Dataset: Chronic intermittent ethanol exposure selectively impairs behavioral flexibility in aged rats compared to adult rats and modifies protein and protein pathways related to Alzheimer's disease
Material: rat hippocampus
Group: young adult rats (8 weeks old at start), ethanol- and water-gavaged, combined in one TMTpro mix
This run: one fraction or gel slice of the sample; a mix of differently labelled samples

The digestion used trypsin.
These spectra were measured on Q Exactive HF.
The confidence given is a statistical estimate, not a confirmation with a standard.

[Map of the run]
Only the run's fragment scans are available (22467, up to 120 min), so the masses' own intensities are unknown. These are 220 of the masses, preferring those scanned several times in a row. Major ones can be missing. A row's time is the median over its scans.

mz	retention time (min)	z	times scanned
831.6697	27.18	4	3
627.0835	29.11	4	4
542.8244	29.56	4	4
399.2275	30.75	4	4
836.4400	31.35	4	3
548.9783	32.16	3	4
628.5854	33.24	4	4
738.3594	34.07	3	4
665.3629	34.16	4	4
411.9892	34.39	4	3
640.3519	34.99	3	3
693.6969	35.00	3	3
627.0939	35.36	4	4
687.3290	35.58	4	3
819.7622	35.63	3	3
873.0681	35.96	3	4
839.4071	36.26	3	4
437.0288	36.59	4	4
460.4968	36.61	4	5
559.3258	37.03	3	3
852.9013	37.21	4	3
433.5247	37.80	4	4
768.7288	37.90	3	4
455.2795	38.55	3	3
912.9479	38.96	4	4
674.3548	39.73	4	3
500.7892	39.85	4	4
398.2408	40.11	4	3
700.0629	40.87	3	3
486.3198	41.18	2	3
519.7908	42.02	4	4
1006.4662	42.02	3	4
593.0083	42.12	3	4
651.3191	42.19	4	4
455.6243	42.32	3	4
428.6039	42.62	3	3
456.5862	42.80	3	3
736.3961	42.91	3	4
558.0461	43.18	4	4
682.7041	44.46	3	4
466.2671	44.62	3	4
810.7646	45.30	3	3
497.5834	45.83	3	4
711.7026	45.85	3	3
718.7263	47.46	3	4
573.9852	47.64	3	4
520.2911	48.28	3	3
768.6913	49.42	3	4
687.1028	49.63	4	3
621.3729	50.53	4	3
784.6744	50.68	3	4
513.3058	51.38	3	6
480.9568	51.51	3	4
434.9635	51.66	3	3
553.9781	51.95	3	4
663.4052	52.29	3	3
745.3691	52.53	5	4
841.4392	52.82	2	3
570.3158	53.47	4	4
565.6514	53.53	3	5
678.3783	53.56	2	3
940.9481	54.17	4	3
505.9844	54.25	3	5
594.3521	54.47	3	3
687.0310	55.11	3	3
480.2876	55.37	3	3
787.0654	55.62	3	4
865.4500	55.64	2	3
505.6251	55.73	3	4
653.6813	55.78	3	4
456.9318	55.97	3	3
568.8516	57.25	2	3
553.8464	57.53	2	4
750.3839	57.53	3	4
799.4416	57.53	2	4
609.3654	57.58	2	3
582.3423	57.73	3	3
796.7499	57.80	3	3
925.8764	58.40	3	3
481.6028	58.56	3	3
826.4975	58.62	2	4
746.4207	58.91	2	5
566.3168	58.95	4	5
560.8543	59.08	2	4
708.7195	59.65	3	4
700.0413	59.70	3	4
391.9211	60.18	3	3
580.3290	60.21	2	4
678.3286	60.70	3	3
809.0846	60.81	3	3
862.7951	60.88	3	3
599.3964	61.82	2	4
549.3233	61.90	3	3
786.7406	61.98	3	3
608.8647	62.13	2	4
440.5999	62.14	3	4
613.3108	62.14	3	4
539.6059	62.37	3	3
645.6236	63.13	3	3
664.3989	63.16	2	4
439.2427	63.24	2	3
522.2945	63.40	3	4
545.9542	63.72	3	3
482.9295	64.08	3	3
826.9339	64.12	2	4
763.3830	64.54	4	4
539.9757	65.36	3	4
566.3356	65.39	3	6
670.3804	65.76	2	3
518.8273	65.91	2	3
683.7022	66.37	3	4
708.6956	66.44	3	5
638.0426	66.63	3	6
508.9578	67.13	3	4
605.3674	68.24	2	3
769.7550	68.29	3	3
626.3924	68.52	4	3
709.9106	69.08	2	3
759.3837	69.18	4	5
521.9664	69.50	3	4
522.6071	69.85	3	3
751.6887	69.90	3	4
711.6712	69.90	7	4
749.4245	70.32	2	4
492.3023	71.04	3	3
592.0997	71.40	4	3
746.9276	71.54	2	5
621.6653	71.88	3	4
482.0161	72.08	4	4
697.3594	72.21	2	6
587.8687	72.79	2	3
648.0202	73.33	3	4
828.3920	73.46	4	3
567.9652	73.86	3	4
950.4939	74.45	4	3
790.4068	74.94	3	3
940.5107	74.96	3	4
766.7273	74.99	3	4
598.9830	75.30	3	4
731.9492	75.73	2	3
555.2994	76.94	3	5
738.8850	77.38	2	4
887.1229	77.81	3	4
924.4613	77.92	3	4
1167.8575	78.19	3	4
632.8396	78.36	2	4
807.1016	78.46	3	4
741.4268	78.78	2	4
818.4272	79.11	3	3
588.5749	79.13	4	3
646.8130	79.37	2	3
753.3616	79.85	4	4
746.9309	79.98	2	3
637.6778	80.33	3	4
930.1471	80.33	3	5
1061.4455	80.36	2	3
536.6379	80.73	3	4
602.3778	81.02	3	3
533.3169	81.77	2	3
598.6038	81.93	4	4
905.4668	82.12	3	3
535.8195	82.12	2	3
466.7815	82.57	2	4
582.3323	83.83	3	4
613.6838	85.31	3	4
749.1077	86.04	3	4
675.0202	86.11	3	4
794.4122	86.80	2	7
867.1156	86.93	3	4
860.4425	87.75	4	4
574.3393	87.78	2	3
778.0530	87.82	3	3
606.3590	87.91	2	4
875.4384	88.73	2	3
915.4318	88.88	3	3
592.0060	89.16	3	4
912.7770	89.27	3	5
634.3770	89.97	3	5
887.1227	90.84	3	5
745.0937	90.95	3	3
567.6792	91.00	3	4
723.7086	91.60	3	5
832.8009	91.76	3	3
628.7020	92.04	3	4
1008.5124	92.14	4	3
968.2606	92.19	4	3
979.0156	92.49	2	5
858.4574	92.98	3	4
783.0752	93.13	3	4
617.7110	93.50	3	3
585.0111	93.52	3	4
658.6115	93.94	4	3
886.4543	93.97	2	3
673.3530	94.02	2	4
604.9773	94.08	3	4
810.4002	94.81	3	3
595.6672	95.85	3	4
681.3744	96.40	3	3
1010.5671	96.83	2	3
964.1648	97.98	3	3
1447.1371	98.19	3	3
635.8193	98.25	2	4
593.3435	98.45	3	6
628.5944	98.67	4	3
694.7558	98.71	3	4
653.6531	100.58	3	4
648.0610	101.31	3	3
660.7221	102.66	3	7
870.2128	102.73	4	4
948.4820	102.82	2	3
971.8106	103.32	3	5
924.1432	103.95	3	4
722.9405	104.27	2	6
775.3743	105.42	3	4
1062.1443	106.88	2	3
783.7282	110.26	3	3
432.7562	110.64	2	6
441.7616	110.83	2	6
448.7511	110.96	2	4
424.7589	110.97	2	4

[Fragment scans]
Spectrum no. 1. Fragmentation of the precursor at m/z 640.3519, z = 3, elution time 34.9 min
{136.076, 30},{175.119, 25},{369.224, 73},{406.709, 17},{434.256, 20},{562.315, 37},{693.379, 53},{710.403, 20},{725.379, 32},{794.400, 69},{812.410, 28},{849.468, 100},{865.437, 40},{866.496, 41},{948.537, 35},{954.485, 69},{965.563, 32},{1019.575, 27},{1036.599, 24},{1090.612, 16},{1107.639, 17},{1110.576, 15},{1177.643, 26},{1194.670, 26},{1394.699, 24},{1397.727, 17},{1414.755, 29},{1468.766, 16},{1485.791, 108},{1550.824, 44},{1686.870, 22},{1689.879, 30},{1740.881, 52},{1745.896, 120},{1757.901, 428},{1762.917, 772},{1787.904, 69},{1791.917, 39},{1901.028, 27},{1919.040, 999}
Peak identities:
m/z 1919.040: precursor
m/z 1485.791: y15
m/z 849.468: y8-17
m/z 369.224: y3
m/z 954.485: b7
m/z 794.400: b5-18
m/z 693.379: y6-17
m/z 1550.824: b13
m/z 866.496: y8
m/z 865.437: b6-18
m/z 562.315: b3
m/z 948.537: y9-17
m/z 965.563: y9
m/z 725.379: b4
m/z 136.076: imm. Y
m/z 1414.755: y14
m/z 812.410: b5
m/z 1019.575: y10-17
m/z 1177.643: y12-17
m/z 1194.670: y12
m/z 175.119: y1
m/z 1036.599: y10
m/z 710.403: y6
m/z 434.256: b1
m/z 1107.639: y11
m/z 1397.727: y14-17
m/z 1090.612: y11-17
m/z 1468.766: y15-17
m/z 1110.576: b9
Possible identities:
  (tmtpro)-EAGYSAAVGVGQRPPR | very high
From: IQ motif and Sec7 domain ArfGEF 2 (Iqsec2, A0A8I6GKX8)

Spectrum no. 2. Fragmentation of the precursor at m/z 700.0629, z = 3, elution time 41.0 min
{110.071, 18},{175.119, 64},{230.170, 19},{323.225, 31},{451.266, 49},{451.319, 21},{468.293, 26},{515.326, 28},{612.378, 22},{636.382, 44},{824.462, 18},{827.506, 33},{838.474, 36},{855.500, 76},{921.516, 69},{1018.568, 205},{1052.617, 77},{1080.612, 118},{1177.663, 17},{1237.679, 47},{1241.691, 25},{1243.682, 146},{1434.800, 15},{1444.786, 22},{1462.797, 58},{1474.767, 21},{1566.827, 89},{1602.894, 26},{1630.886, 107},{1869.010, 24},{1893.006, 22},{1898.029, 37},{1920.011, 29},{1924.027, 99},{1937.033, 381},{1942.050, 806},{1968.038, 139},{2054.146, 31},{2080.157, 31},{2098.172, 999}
Peak identities:
m/z 2098.172: precursor
m/z 1018.568: y10
m/z 1243.682: y12
m/z 1080.612: b7
m/z 1630.886: b13
m/z 1566.827: y15
m/z 1052.617: a7
m/z 855.500: b5
m/z 921.516: y9
m/z 175.119: y1
m/z 1462.797: b11
m/z 451.266: y4-17
m/z 636.382: y6
m/z 838.474: b5-17
m/z 827.506: a5
m/z 515.326: b2-17
m/z 1602.894: a13
m/z 468.293: y4
m/z 1444.786: b11-18
m/z 612.378: b3-17
m/z 824.462: y8
m/z 1177.663: b8
m/z 1434.800: a11
Possible identities:
  (tmtpro)-ARPPEPQPPSTPAPPVR | very high
From: Protein Shroom2 (Shroom2, Q7TP36)

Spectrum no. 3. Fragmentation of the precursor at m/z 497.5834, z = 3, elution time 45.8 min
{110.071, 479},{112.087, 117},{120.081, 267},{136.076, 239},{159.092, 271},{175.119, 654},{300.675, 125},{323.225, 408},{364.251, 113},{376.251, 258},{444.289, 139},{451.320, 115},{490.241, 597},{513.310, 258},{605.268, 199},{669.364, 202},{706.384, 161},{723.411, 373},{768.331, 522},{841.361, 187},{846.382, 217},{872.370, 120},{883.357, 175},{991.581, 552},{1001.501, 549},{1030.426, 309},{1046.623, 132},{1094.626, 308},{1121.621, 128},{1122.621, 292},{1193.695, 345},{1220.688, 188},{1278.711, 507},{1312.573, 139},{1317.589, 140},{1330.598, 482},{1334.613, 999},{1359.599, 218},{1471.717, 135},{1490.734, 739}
Peak identities:
m/z 1490.734: precursor
m/z 175.119: y1
m/z 490.241: y3
m/z 1001.501: b5
m/z 768.331: y5
m/z 723.411: b3
m/z 1030.426: y7
m/z 159.092: imm. W
m/z 120.081: imm. F
m/z 136.076: imm. Y
m/z 605.268: y4
m/z 883.357: y6
m/z 706.384: b3-17
m/z 112.087: imm. R-17
Possible identities:
  (tmtpro)-RFDYDWER | very high
From: ubiquitinyl hydrolase 1 (Usp9x, A0A0G2K2C7)

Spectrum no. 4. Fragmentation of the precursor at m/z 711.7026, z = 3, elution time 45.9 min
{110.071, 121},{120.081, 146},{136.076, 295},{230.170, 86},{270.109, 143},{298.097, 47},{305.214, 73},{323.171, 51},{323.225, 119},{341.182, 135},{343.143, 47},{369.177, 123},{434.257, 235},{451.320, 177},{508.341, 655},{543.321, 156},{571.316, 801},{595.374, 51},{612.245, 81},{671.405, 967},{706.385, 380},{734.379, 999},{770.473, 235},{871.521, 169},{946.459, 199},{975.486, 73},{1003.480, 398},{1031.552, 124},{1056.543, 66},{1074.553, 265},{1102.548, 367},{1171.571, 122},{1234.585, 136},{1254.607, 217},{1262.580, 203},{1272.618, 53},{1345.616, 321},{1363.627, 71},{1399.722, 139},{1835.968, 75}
Peak identities:
m/z 734.379: b3
m/z 671.405: y3
m/z 571.316: b2
m/z 508.341: y2
m/z 1003.480: b6
m/z 706.385: a3
m/z 1102.548: b7
m/z 1345.616: b9-18
m/z 136.076: imm. Y
m/z 1074.553: a7
m/z 770.473: y4
m/z 434.257: b1
m/z 1262.580: b8
m/z 946.459: b5
m/z 451.320: y1
m/z 871.521: y5
m/z 543.321: a2
m/z 270.109: internal PN(deam)G
m/z 1399.722: y10
m/z 1234.585: a8
m/z 1031.552: y6
m/z 369.177: internal PN(deam)GV
m/z 110.071: imm. H
m/z 975.486: a6
m/z 305.214: whole tag
m/z 1363.627: b9
Possible identities:
  (tmtpro)-EHYPN(deam)GVC(cam)TVYGK(tmtpro) | very high
From: F-actin-capping protein subunit alpha-2 (Capza2, Q3T1K5)

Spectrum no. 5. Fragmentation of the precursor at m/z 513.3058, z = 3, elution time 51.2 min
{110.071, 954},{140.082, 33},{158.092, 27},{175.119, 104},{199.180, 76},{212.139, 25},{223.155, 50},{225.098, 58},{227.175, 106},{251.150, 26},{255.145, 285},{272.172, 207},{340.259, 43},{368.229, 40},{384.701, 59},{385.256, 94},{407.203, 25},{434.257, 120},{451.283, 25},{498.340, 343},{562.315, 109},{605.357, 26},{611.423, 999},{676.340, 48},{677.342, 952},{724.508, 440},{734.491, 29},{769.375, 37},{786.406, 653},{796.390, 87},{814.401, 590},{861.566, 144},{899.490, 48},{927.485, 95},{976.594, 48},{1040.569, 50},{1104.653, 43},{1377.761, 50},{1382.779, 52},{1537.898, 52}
Peak identities:
m/z 611.423: y5
m/z 110.071: imm. H
m/z 677.342: b3
m/z 786.406: a4
m/z 814.401: b4
m/z 724.508: y6
m/z 498.340: y4
m/z 255.145: y2-17
m/z 272.172: y2
m/z 861.566: y7
m/z 434.257: b1
m/z 562.315: b2
m/z 227.175: internal II
m/z 175.119: y1
m/z 927.485: b5
m/z 385.256: y3
m/z 796.390: b4-18
m/z 199.180: internal II-28
m/z 1537.898: precursor
m/z 1040.569: b6
m/z 223.155: internal HI-28
m/z 899.490: a5
m/z 976.594: y8
m/z 1104.653: y9
m/z 340.259: internal III
m/z 368.229: y3-17
m/z 158.092: y1-17
m/z 251.150: internal HI
Possible identities:
  (tmtpro)-EQDHIIIIPR | very high
From: Gamma-adducin (Add3, Q62847)

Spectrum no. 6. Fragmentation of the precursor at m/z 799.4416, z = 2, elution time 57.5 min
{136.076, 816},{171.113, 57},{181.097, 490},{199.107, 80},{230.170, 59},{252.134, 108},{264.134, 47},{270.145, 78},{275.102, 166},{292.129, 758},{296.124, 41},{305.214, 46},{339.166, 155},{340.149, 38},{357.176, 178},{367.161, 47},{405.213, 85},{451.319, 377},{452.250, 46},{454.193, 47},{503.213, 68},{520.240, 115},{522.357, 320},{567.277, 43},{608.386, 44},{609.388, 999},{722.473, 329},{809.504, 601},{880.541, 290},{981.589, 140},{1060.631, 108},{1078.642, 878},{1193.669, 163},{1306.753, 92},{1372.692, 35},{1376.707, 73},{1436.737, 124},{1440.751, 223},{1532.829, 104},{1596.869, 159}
Peak identities:
m/z 609.388: y3
m/z 1078.642: y8
m/z 136.076: imm. Y
m/z 292.129: b2
m/z 809.504: y5
m/z 181.097: internal PT-18
m/z 451.319: y1
m/z 722.473: y4
m/z 522.357: y2
m/z 880.541: y6
m/z 357.176: internal QLD
m/z 275.102: b2-17
m/z 1193.669: y9
m/z 981.589: y7
m/z 520.240: b4
m/z 1060.631: y8-18
m/z 252.134: internal PTA-18
m/z 1306.753: y10
m/z 405.213: b3
m/z 199.107: internal PT
m/z 270.145: internal PTA
m/z 503.213: b4-17
m/z 171.113: internal PT-28
m/z 264.134: a2
m/z 305.214: whole tag
Possible identities:
  YQLDPTASISAK(tmtpro) | very high
From: Non-selective voltage-gated ion channel VDAC2 (Vdac2, P81155)

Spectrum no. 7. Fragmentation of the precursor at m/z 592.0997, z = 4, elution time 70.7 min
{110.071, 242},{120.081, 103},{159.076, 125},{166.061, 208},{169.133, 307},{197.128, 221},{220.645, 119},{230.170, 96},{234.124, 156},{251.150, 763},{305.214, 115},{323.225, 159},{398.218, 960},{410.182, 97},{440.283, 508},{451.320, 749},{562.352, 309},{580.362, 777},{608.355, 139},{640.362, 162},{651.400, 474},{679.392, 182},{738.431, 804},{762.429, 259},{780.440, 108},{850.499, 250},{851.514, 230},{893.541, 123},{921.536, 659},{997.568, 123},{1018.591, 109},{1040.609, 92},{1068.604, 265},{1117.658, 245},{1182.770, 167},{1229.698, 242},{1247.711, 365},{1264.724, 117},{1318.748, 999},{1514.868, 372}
Peak identities:
m/z 1318.748: b9
m/z 738.431: y4
m/z 580.362: y2
m/z 451.320: y1
m/z 651.400: y3
m/z 1514.868: b11
m/z 1247.711: b8
m/z 562.352: y2-18
m/z 169.133: internal PV-28
m/z 110.071: imm. H
m/z 1229.698: b8-18
m/z 851.514: y5
m/z 197.128: internal PV
m/z 159.076: internal SA
m/z 305.214: whole tag
m/z 120.081: imm. F
Possible identities:
  (tmtpro)-IHFPLATYAPVISAEK(tmtpro) | high
From: Tubulin alpha-1A chain (Tuba1a, P68370) (or a close relative)

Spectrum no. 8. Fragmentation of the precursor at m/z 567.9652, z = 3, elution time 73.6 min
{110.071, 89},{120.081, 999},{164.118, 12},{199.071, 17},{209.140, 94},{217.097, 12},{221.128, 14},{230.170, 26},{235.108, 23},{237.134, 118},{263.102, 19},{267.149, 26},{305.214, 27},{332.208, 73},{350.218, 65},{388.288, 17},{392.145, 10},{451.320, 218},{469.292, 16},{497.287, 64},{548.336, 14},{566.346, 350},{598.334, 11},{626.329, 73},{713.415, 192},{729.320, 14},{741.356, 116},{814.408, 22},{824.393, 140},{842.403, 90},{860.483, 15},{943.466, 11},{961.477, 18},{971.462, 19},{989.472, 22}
Peak identities:
m/z 120.081: imm. F
m/z 566.346: y2
m/z 451.320: y1
m/z 713.415: y3
m/z 824.393: b7-18
m/z 237.134: b2
m/z 741.356: b6
m/z 209.140: a2
m/z 842.403: b7
m/z 110.071: imm. H
m/z 332.208: b3-18
m/z 626.329: b5
m/z 350.218: b3
m/z 497.287: b4
m/z 305.214: whole tag
m/z 235.108: internal FD-28
m/z 814.408: a7
m/z 989.472: b8
m/z 263.102: internal FD
m/z 971.462: b8-18
m/z 961.477: a8
m/z 469.292: a4
m/z 860.483: y4
m/z 548.336: y2-18
m/z 598.334: a5
m/z 392.145: internal FED
Possible identities:
  HVLFEDTFFDK(tmtpro) | very high
From: Synaptic vesicle glycoprotein 2B (Sv2b, Q63564)

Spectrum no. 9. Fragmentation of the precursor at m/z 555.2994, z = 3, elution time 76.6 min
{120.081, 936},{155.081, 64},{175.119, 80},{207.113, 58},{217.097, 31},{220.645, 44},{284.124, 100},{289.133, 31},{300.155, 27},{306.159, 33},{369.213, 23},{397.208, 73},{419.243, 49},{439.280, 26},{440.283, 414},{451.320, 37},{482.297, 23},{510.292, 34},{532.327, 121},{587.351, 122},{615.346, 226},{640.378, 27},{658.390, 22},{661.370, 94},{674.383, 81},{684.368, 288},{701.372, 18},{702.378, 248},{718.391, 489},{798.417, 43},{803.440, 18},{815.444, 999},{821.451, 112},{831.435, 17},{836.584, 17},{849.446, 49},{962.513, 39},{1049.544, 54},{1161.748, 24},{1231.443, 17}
Peak identities:
m/z 815.444: y7
m/z 120.081: imm. F
m/z 718.391: y6
m/z 440.283: a1
m/z 684.368: b3-18
m/z 702.378: b3
m/z 615.346: b2
m/z 587.351: a2
m/z 532.327: y4
m/z 821.451: a4
m/z 284.124: internal PGE
m/z 661.370: y5
m/z 674.383: a3
m/z 175.119: y1
m/z 397.208: internal PGEL
m/z 155.081: internal PG
m/z 1049.544: y9
m/z 419.243: y3
m/z 849.446: b4
m/z 798.417: y7-17
m/z 962.513: y8
m/z 510.292: internal PGELL
m/z 306.159: y2
m/z 289.133: y2-17
m/z 300.155: internal GEL
m/z 831.435: b4-18
Possible identities:
  (tmtpro)-YFSFPGELLMR | very high
From: Excitatory amino acid transporter 1 (Slc1a3, P24942) (or a close relative)

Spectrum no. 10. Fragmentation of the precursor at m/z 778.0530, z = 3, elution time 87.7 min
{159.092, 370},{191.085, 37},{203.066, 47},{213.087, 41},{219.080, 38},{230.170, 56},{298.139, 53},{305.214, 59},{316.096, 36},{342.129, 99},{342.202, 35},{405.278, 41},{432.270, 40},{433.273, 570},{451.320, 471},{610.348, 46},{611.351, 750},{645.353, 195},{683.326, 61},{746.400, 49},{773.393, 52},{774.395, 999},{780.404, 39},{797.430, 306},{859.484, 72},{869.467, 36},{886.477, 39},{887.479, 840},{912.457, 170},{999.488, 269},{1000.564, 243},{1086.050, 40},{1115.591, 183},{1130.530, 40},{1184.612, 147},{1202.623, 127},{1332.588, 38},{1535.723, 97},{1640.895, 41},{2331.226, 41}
Peak identities:
m/z 774.395: b4
m/z 887.479: b5
m/z 611.351: y2
m/z 433.273: b1
m/z 451.320: y1
m/z 159.092: imm. W
m/z 797.430: y3
m/z 999.488: y5
m/z 1000.564: b6
m/z 645.353: b3
m/z 1115.591: b7
m/z 912.457: y4
m/z 1184.612: b8-18
m/z 1202.623: b8
m/z 342.129: internal PDE
m/z 1535.723: b11
m/z 859.484: a5
m/z 683.326: internal PDELLD
m/z 305.214: whole tag
m/z 746.400: a4
m/z 203.066: internal DS
m/z 213.087: internal PD
m/z 405.278: a1
m/z 1130.530: y6
m/z 780.404: y3-17
m/z 1332.588: y8
m/z 219.080: internal SM
m/z 191.085: internal SM-28
m/z 869.467: b5-18
m/z 342.202: internal LLD
Possible identities:
  (tmtpro)-QPDELLDSMSDWC(cam)K(tmtpro) | very high
From: Oligoribonuclease, mitochondrial (Rexo2, Q5U1X1)

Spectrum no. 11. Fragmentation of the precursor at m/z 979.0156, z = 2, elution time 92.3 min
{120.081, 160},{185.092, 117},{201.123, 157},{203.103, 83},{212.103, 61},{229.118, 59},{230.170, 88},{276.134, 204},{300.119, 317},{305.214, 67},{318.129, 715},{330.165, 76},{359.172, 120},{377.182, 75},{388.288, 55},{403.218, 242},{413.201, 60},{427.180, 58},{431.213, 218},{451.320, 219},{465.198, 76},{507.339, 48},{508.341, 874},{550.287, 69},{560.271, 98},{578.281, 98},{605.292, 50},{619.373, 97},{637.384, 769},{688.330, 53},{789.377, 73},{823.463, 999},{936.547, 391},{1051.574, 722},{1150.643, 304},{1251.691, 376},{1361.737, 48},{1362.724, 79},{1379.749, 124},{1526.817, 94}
Peak identities:
m/z 823.463: y4
m/z 508.341: y2
m/z 637.384: y3
m/z 1051.574: y6
m/z 318.129: b3
m/z 936.547: y5
m/z 1251.691: y8
m/z 300.119: b3-18
m/z 1150.643: y7
m/z 403.218: a4
m/z 451.320: y1
m/z 431.213: b4
m/z 276.134: internal FQ
m/z 120.081: imm. F
m/z 201.123: internal TV
m/z 1379.749: y9
m/z 359.172: internal FQT-18
m/z 185.092: b2-18
m/z 560.271: b5-18
m/z 578.281: b5
m/z 619.373: y3-18
m/z 1526.817: y10
m/z 203.103: b2
m/z 1362.724: y9-17
m/z 330.165: internal TDI
m/z 377.182: internal FQT
m/z 789.377: b7-18
m/z 550.287: a5
m/z 305.214: whole tag
m/z 413.201: b4-18
m/z 229.118: internal DI
m/z 688.330: b6-18
m/z 1361.737: y9-18
Possible identities:
  TTDIFQTVDLWEGK(tmtpro) | very high
From: Transgelin-2 (Tagln2, Q5XFX0) (or a close relative)

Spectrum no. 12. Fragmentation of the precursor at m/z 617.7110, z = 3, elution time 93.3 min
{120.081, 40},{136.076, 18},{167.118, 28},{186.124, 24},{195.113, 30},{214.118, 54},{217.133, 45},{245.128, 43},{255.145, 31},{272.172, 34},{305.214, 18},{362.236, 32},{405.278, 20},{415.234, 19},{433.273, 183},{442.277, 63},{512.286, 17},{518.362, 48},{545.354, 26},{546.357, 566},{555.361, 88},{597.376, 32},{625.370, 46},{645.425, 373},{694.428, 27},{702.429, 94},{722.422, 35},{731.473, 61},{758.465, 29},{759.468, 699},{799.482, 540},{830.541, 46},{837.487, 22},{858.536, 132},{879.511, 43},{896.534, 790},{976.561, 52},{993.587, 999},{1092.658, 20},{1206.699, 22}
Peak identities:
m/z 993.587: y9
m/z 896.534: y8
m/z 759.468: b5
m/z 546.357: b3
m/z 799.482: y7
m/z 645.425: b4
m/z 433.273: b2
m/z 858.536: b6
m/z 702.429: y6
m/z 555.361: y5
m/z 442.277: y4
m/z 731.473: a5
m/z 214.118: internal VN
m/z 976.561: y9-17
m/z 518.362: a3
m/z 830.541: a6
m/z 625.370: internal PPFLGL
m/z 217.133: internal PF-28
m/z 879.511: y8-17
m/z 245.128: internal PF
m/z 120.081: imm. F
m/z 272.172: y2
m/z 362.236: b1
m/z 255.145: y2-17
m/z 195.113: internal PP
m/z 167.118: internal PP-28
m/z 186.124: internal VN-28
m/z 1206.699: y11
m/z 1092.658: y10
m/z 405.278: a2
m/z 415.234: internal PFLG
m/z 305.214: whole tag
m/z 512.286: internal PPFLG
Possible identities:
  (tmtpro)-GALVNVPPPFLGLPR | very high
From: Valine--tRNA ligase (Vars1, Q04462)

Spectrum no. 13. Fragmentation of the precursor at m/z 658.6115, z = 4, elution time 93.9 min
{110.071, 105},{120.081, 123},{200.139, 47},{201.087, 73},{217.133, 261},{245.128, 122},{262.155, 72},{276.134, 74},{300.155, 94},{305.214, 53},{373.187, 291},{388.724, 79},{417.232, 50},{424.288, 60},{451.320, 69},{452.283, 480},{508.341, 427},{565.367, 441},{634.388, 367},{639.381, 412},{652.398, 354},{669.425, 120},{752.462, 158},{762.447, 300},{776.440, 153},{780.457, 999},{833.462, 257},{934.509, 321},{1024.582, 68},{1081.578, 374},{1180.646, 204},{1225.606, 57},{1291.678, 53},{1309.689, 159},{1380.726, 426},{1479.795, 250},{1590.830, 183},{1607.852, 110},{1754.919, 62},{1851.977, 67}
Peak identities:
m/z 780.457: b4
m/z 452.283: b1
m/z 565.367: b2
m/z 508.341: y2
m/z 1380.726: y10
m/z 639.381: y3
m/z 1081.578: y7
m/z 634.388: b3-18
m/z 652.398: b3
m/z 934.509: y6
m/z 762.447: b4-18
m/z 373.187: internal QPF
m/z 217.133: internal PF-28
m/z 833.462: y5
m/z 1479.795: y11
m/z 1180.646: y8
m/z 1590.830: y12-17
m/z 1309.689: y9
m/z 752.462: a4
m/z 776.440: y4
m/z 120.081: imm. F
m/z 245.128: internal PF
m/z 1607.852: y12
m/z 110.071: imm. H
m/z 300.155: internal VAE
m/z 388.724: y4^2
m/z 276.134: internal FQ
m/z 201.087: internal AE
m/z 451.320: y1
m/z 1024.582: b6
m/z 1851.977: y14
m/z 1754.919: y13
m/z 424.288: a1
m/z 305.214: whole tag
m/z 1291.678: y9-18
m/z 417.232: y5^2
Possible identities:
  (tmtpro)-FLSQPFQVAEVFTGHMGK(tmtpro) | very high
From: ATP synthase F(1) complex catalytic subunit beta, mitochondrial (Atp5f1b, P10719)

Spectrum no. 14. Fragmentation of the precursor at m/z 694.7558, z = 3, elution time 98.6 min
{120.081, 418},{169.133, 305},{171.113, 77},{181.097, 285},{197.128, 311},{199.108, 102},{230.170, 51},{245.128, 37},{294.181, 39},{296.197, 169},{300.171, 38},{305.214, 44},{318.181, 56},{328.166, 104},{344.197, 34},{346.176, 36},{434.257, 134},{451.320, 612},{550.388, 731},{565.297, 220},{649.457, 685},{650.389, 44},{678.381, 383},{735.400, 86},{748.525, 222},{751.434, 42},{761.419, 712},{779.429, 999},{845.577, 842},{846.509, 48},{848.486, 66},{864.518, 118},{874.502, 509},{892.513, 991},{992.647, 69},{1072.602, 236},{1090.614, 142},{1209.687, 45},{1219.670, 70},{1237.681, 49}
Peak identities:
m/z 779.429: b4
m/z 892.513: b5
m/z 845.577: y5
m/z 550.388: y2
m/z 761.419: b4-18
m/z 649.457: y3
m/z 451.320: y1
m/z 874.502: b5-18
m/z 120.081: imm. F
m/z 678.381: b3
m/z 197.128: internal PV
m/z 169.133: internal PV-28
m/z 181.097: internal PT-18
m/z 1072.602: b7-18
m/z 748.525: y4
m/z 565.297: b2
m/z 296.197: internal PVV
m/z 1090.614: b7
m/z 434.257: b1
m/z 864.518: a5
m/z 328.166: internal PTF-18
m/z 199.108: internal PT
m/z 171.113: internal PT-28
m/z 1219.670: b8-18
m/z 992.647: y6
m/z 1237.681: b8
m/z 1209.687: a8
m/z 650.389: a3
m/z 305.214: whole tag
m/z 751.434: a4
m/z 245.128: internal FP
m/z 346.176: internal PTF
m/z 344.197: internal FPV
Possible identities:
  (tmtpro)-EMLTLPTFPVVVK(tmtpro) | very high
From: Synapsin-2 (Syn2, Q63537)

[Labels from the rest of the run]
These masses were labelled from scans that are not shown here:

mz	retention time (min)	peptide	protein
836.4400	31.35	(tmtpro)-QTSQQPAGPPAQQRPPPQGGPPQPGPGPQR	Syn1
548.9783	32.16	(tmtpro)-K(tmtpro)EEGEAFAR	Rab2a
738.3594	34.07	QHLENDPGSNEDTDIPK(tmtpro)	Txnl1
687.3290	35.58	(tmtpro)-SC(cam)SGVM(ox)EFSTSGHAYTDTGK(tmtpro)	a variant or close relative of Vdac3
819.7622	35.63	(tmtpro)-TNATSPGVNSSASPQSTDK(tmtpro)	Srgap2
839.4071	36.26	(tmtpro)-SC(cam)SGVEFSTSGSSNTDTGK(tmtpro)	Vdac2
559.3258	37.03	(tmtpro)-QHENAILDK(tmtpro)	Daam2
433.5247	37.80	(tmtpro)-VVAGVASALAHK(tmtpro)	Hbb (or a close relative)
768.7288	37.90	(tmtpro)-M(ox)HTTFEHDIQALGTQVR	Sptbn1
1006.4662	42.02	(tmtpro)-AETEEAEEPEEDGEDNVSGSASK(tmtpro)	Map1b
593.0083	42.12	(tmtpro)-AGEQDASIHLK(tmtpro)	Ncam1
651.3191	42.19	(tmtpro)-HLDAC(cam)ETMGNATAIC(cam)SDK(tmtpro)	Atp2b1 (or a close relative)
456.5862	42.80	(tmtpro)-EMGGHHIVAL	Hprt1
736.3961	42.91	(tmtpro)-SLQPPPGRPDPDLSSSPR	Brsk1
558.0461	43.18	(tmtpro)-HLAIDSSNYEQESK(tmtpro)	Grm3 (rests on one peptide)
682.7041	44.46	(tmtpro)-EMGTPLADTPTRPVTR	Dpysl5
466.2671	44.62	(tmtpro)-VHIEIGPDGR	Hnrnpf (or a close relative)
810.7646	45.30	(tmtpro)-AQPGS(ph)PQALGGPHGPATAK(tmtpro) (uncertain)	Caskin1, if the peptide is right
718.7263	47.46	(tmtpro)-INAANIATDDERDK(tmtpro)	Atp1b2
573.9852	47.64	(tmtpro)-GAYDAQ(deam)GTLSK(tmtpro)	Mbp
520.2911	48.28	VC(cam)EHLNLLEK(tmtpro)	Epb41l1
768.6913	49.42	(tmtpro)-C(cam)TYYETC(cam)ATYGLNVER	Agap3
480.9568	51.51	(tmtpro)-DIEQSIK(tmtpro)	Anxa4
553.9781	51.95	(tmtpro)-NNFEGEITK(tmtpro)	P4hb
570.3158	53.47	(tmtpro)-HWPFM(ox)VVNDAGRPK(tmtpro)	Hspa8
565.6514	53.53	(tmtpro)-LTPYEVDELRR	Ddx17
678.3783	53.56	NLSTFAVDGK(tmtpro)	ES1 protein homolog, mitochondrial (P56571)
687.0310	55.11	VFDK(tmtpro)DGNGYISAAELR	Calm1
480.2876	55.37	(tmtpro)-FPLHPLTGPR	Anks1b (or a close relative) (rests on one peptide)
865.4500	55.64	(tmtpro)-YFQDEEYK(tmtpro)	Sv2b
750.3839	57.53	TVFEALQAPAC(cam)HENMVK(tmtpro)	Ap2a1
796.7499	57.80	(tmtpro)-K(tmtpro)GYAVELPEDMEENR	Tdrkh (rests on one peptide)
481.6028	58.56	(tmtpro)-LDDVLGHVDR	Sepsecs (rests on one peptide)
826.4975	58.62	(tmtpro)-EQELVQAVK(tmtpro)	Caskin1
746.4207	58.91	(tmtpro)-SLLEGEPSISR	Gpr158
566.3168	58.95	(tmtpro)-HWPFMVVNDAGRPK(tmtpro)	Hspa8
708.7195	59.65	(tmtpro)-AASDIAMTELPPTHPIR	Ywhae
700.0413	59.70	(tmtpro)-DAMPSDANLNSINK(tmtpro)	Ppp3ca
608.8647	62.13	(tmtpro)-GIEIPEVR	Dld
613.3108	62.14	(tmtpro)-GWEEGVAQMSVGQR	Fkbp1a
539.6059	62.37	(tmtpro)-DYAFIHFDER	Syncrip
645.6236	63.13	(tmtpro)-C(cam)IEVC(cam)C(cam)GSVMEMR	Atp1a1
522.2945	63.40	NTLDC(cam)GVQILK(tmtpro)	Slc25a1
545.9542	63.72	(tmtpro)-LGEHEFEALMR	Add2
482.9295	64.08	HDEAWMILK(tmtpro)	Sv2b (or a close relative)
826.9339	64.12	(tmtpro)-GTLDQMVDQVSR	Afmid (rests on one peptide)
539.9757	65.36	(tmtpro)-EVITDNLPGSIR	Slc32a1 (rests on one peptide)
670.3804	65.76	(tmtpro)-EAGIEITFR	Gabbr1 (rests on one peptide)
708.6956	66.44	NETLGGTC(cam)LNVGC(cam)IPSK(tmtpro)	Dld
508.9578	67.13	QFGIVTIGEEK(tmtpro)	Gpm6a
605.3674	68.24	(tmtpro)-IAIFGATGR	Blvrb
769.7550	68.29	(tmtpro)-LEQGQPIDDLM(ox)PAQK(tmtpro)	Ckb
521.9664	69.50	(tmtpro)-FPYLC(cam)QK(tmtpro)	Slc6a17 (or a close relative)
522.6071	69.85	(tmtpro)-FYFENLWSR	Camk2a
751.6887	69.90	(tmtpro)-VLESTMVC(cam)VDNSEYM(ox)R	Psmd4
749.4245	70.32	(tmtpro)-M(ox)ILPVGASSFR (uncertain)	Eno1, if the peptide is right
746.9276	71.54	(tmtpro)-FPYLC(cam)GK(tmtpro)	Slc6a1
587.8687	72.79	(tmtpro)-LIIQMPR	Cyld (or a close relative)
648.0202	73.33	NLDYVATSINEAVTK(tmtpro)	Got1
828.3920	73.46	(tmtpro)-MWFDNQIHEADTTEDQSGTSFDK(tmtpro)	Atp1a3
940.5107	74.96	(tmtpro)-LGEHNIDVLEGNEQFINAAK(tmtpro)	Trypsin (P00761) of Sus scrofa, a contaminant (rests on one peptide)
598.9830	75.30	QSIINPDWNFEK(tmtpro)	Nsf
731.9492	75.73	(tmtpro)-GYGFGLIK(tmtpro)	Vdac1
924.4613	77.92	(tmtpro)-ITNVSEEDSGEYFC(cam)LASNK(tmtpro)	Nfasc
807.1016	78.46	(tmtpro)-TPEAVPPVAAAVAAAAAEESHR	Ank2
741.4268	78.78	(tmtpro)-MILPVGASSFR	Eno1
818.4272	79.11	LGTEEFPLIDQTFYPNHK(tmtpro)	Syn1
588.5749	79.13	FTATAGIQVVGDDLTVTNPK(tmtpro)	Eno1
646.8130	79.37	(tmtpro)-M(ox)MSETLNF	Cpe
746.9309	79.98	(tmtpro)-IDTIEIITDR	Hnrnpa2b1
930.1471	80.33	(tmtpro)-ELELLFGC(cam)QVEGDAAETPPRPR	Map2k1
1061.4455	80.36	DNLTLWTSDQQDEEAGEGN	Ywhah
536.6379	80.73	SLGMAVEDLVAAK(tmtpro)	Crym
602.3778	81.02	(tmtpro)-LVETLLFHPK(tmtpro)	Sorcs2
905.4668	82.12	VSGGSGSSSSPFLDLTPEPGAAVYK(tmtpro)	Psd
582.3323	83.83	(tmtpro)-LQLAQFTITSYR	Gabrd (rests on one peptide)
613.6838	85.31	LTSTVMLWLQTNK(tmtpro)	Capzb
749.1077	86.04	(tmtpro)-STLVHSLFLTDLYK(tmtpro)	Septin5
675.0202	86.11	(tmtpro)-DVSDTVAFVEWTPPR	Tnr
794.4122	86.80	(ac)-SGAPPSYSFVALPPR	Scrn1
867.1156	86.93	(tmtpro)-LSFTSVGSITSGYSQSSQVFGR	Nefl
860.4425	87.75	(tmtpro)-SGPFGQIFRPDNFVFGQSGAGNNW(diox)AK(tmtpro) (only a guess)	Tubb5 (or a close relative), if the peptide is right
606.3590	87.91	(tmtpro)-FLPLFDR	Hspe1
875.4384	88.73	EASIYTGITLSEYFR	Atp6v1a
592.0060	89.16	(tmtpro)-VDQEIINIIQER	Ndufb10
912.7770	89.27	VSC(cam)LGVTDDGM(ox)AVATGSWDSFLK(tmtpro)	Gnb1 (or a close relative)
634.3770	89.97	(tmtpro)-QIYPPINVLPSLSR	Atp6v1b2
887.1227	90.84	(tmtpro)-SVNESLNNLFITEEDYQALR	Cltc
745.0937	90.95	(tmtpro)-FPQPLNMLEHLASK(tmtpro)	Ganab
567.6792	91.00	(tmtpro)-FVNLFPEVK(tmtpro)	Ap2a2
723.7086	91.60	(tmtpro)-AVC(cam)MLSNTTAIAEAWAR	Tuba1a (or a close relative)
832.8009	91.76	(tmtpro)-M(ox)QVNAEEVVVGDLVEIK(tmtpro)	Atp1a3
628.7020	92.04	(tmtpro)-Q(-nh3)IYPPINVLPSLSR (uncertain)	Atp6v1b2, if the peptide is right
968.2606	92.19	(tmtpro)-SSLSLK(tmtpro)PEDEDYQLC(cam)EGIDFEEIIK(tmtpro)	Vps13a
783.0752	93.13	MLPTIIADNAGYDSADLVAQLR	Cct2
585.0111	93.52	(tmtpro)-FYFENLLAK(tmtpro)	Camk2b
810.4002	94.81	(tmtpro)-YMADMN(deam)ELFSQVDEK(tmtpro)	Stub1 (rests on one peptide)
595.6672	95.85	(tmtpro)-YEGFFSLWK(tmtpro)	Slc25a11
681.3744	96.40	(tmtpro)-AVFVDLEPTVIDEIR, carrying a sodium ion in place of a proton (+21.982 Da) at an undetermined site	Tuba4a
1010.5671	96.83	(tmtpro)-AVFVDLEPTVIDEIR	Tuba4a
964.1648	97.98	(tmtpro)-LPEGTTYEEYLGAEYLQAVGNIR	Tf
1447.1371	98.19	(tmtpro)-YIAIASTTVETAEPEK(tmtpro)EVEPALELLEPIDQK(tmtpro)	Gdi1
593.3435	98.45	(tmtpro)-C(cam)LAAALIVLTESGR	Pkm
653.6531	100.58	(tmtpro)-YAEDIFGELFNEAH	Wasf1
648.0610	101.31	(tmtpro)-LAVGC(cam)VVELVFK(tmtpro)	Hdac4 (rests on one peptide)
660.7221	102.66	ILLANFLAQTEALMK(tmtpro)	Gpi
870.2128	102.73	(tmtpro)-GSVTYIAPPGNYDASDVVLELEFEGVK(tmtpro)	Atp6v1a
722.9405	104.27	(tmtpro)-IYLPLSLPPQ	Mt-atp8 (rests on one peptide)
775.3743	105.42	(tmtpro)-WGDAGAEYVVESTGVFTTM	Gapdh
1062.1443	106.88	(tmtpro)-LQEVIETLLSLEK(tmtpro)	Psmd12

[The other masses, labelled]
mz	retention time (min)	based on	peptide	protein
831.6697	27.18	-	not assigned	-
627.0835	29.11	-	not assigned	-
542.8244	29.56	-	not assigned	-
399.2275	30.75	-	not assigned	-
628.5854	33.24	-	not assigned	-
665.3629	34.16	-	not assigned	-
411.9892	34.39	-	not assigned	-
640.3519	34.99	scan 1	(tmtpro)-EAGYSAAVGVGQRPPR	Iqsec2
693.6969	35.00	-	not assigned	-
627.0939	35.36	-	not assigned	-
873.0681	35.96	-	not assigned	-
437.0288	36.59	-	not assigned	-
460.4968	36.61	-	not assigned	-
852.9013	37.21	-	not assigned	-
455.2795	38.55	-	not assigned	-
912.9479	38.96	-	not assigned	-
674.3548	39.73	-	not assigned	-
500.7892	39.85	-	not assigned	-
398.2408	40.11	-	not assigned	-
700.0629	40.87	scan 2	(tmtpro)-ARPPEPQPPSTPAPPVR	Shroom2
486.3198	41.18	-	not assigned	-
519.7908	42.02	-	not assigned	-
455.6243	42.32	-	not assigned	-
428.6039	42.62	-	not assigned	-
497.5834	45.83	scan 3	(tmtpro)-RFDYDWER	Usp9x
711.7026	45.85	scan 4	(tmtpro)-EHYPN(deam)GVC(cam)TVYGK(tmtpro)	Capza2
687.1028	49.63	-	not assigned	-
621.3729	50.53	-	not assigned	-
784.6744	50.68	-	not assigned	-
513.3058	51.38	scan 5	(tmtpro)-EQDHIIIIPR	Add3
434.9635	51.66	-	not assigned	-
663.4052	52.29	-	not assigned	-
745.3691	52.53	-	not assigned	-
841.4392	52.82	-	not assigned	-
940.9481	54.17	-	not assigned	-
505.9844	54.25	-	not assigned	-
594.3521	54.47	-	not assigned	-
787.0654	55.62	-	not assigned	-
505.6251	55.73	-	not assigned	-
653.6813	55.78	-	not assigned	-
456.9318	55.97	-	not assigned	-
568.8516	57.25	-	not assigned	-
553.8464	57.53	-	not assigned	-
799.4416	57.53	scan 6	YQLDPTASISAK(tmtpro)	Vdac2
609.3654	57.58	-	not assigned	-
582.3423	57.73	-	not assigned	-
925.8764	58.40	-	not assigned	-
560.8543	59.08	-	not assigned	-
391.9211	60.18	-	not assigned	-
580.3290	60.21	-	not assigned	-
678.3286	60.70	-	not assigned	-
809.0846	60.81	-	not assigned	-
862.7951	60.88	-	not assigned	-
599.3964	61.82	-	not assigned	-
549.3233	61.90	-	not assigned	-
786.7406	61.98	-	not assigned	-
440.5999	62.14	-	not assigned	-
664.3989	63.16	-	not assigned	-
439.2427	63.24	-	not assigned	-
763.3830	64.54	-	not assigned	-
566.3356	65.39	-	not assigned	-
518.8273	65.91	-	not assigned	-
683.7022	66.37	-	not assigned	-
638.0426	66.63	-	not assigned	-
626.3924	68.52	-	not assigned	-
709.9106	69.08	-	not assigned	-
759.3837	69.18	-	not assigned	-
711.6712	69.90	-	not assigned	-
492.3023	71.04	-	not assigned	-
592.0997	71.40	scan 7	(tmtpro)-IHFPLATYAPVISAEK(tmtpro)	Tuba1a (or a close relative)
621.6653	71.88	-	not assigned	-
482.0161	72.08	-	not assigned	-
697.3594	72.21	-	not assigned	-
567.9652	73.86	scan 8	HVLFEDTFFDK(tmtpro)	Sv2b
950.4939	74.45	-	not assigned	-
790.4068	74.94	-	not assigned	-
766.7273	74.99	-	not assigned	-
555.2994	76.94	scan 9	(tmtpro)-YFSFPGELLMR	Slc1a3 (or a close relative)
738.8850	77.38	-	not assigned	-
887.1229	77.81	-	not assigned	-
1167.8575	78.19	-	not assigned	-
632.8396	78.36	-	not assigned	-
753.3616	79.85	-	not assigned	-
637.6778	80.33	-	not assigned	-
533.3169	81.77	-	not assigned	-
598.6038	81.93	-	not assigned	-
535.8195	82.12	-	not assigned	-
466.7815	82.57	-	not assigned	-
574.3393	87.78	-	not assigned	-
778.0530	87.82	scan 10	(tmtpro)-QPDELLDSMSDWC(cam)K(tmtpro)	Rexo2
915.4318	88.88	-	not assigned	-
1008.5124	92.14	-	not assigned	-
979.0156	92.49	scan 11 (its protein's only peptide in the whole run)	TTDIFQTVDLWEGK(tmtpro)	Tagln2 (or a close relative) (rests on one peptide)
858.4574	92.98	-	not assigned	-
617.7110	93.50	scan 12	(tmtpro)-GALVNVPPPFLGLPR	Vars1
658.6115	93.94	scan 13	(tmtpro)-FLSQPFQVAEVFTGHMGK(tmtpro)	Atp5f1b
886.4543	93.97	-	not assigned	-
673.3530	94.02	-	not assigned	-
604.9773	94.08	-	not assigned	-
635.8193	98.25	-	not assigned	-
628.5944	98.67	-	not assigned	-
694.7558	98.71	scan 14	(tmtpro)-EMLTLPTFPVVVK(tmtpro)	Syn2
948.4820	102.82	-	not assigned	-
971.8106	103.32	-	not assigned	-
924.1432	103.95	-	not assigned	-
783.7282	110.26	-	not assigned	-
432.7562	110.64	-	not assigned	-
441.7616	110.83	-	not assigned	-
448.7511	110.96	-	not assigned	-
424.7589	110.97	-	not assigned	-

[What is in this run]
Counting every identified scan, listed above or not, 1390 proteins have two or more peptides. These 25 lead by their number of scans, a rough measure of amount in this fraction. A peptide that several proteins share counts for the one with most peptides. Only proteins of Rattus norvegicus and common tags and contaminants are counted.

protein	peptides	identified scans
Sodium/potassium-transporting ATPase subunit alpha-3 (Atp1a3, P06687)	24	103
Tubulin alpha-1A chain (Tuba1a, P68370) (or a close relative)	21	69
Alpha-enolase (Eno1, P04764)	15	69
Spectrin alpha chain, non-erythrocytic 1 (Sptan1, P16086)	44	63
Clathrin heavy chain 1 (Cltc, P11442)	28	58
ATP synthase F(1) complex catalytic subunit beta, mitochondrial (Atp5f1b, P10719)	15	53
Tubulin beta-5 chain (Tubb5, P69897)	20	51
Spectrin beta chain (Sptbn1, A6JQC5)	30	49
Pyruvate kinase PKM (Pkm, P11980)	15	45
Microtubule-associated protein 2 (Map2, P15146)	26	41
Calcium/calmodulin-dependent protein kinase type II subunit alpha (Camk2a, P11275)	15	41
60 kDa heat shock protein, mitochondrial (Hspd1, P63039)	10	37
Guanine nucleotide-binding protein G(o) subunit alpha (Gnao1, P59215)	7	37
Excitatory amino acid transporter 2 (Slc1a2, P31596)	13	36
Dihydropyrimidinase-related protein 2 (Dpysl2, P47942)	15	33
Dynamin-1 (Dnm1, P21575)	17	32
Tubulin alpha-4A chain (Tuba4a, Q5XIF6)	3	32
Cytoplasmic dynein 1 heavy chain 1 (Dync1h1, P38650)	27	30
Heat shock cognate 71 kDa protein (Hspa8, P63018)	9	28
Plectin (Plec, P30427)	20	27
Ankyrin 2 (Ank2, A0A0G2KAS9)	17	26
Actin, cytoplasmic 2 (Actg1, P63259) (or a close relative)	13	26
Synapsin-1 (Syn1, P09951)	10	26
14-3-3 protein epsilon (Ywhae, P62260)	9	26
Elongation factor 1-alpha 1 (Eef1a1, P62630)	6	26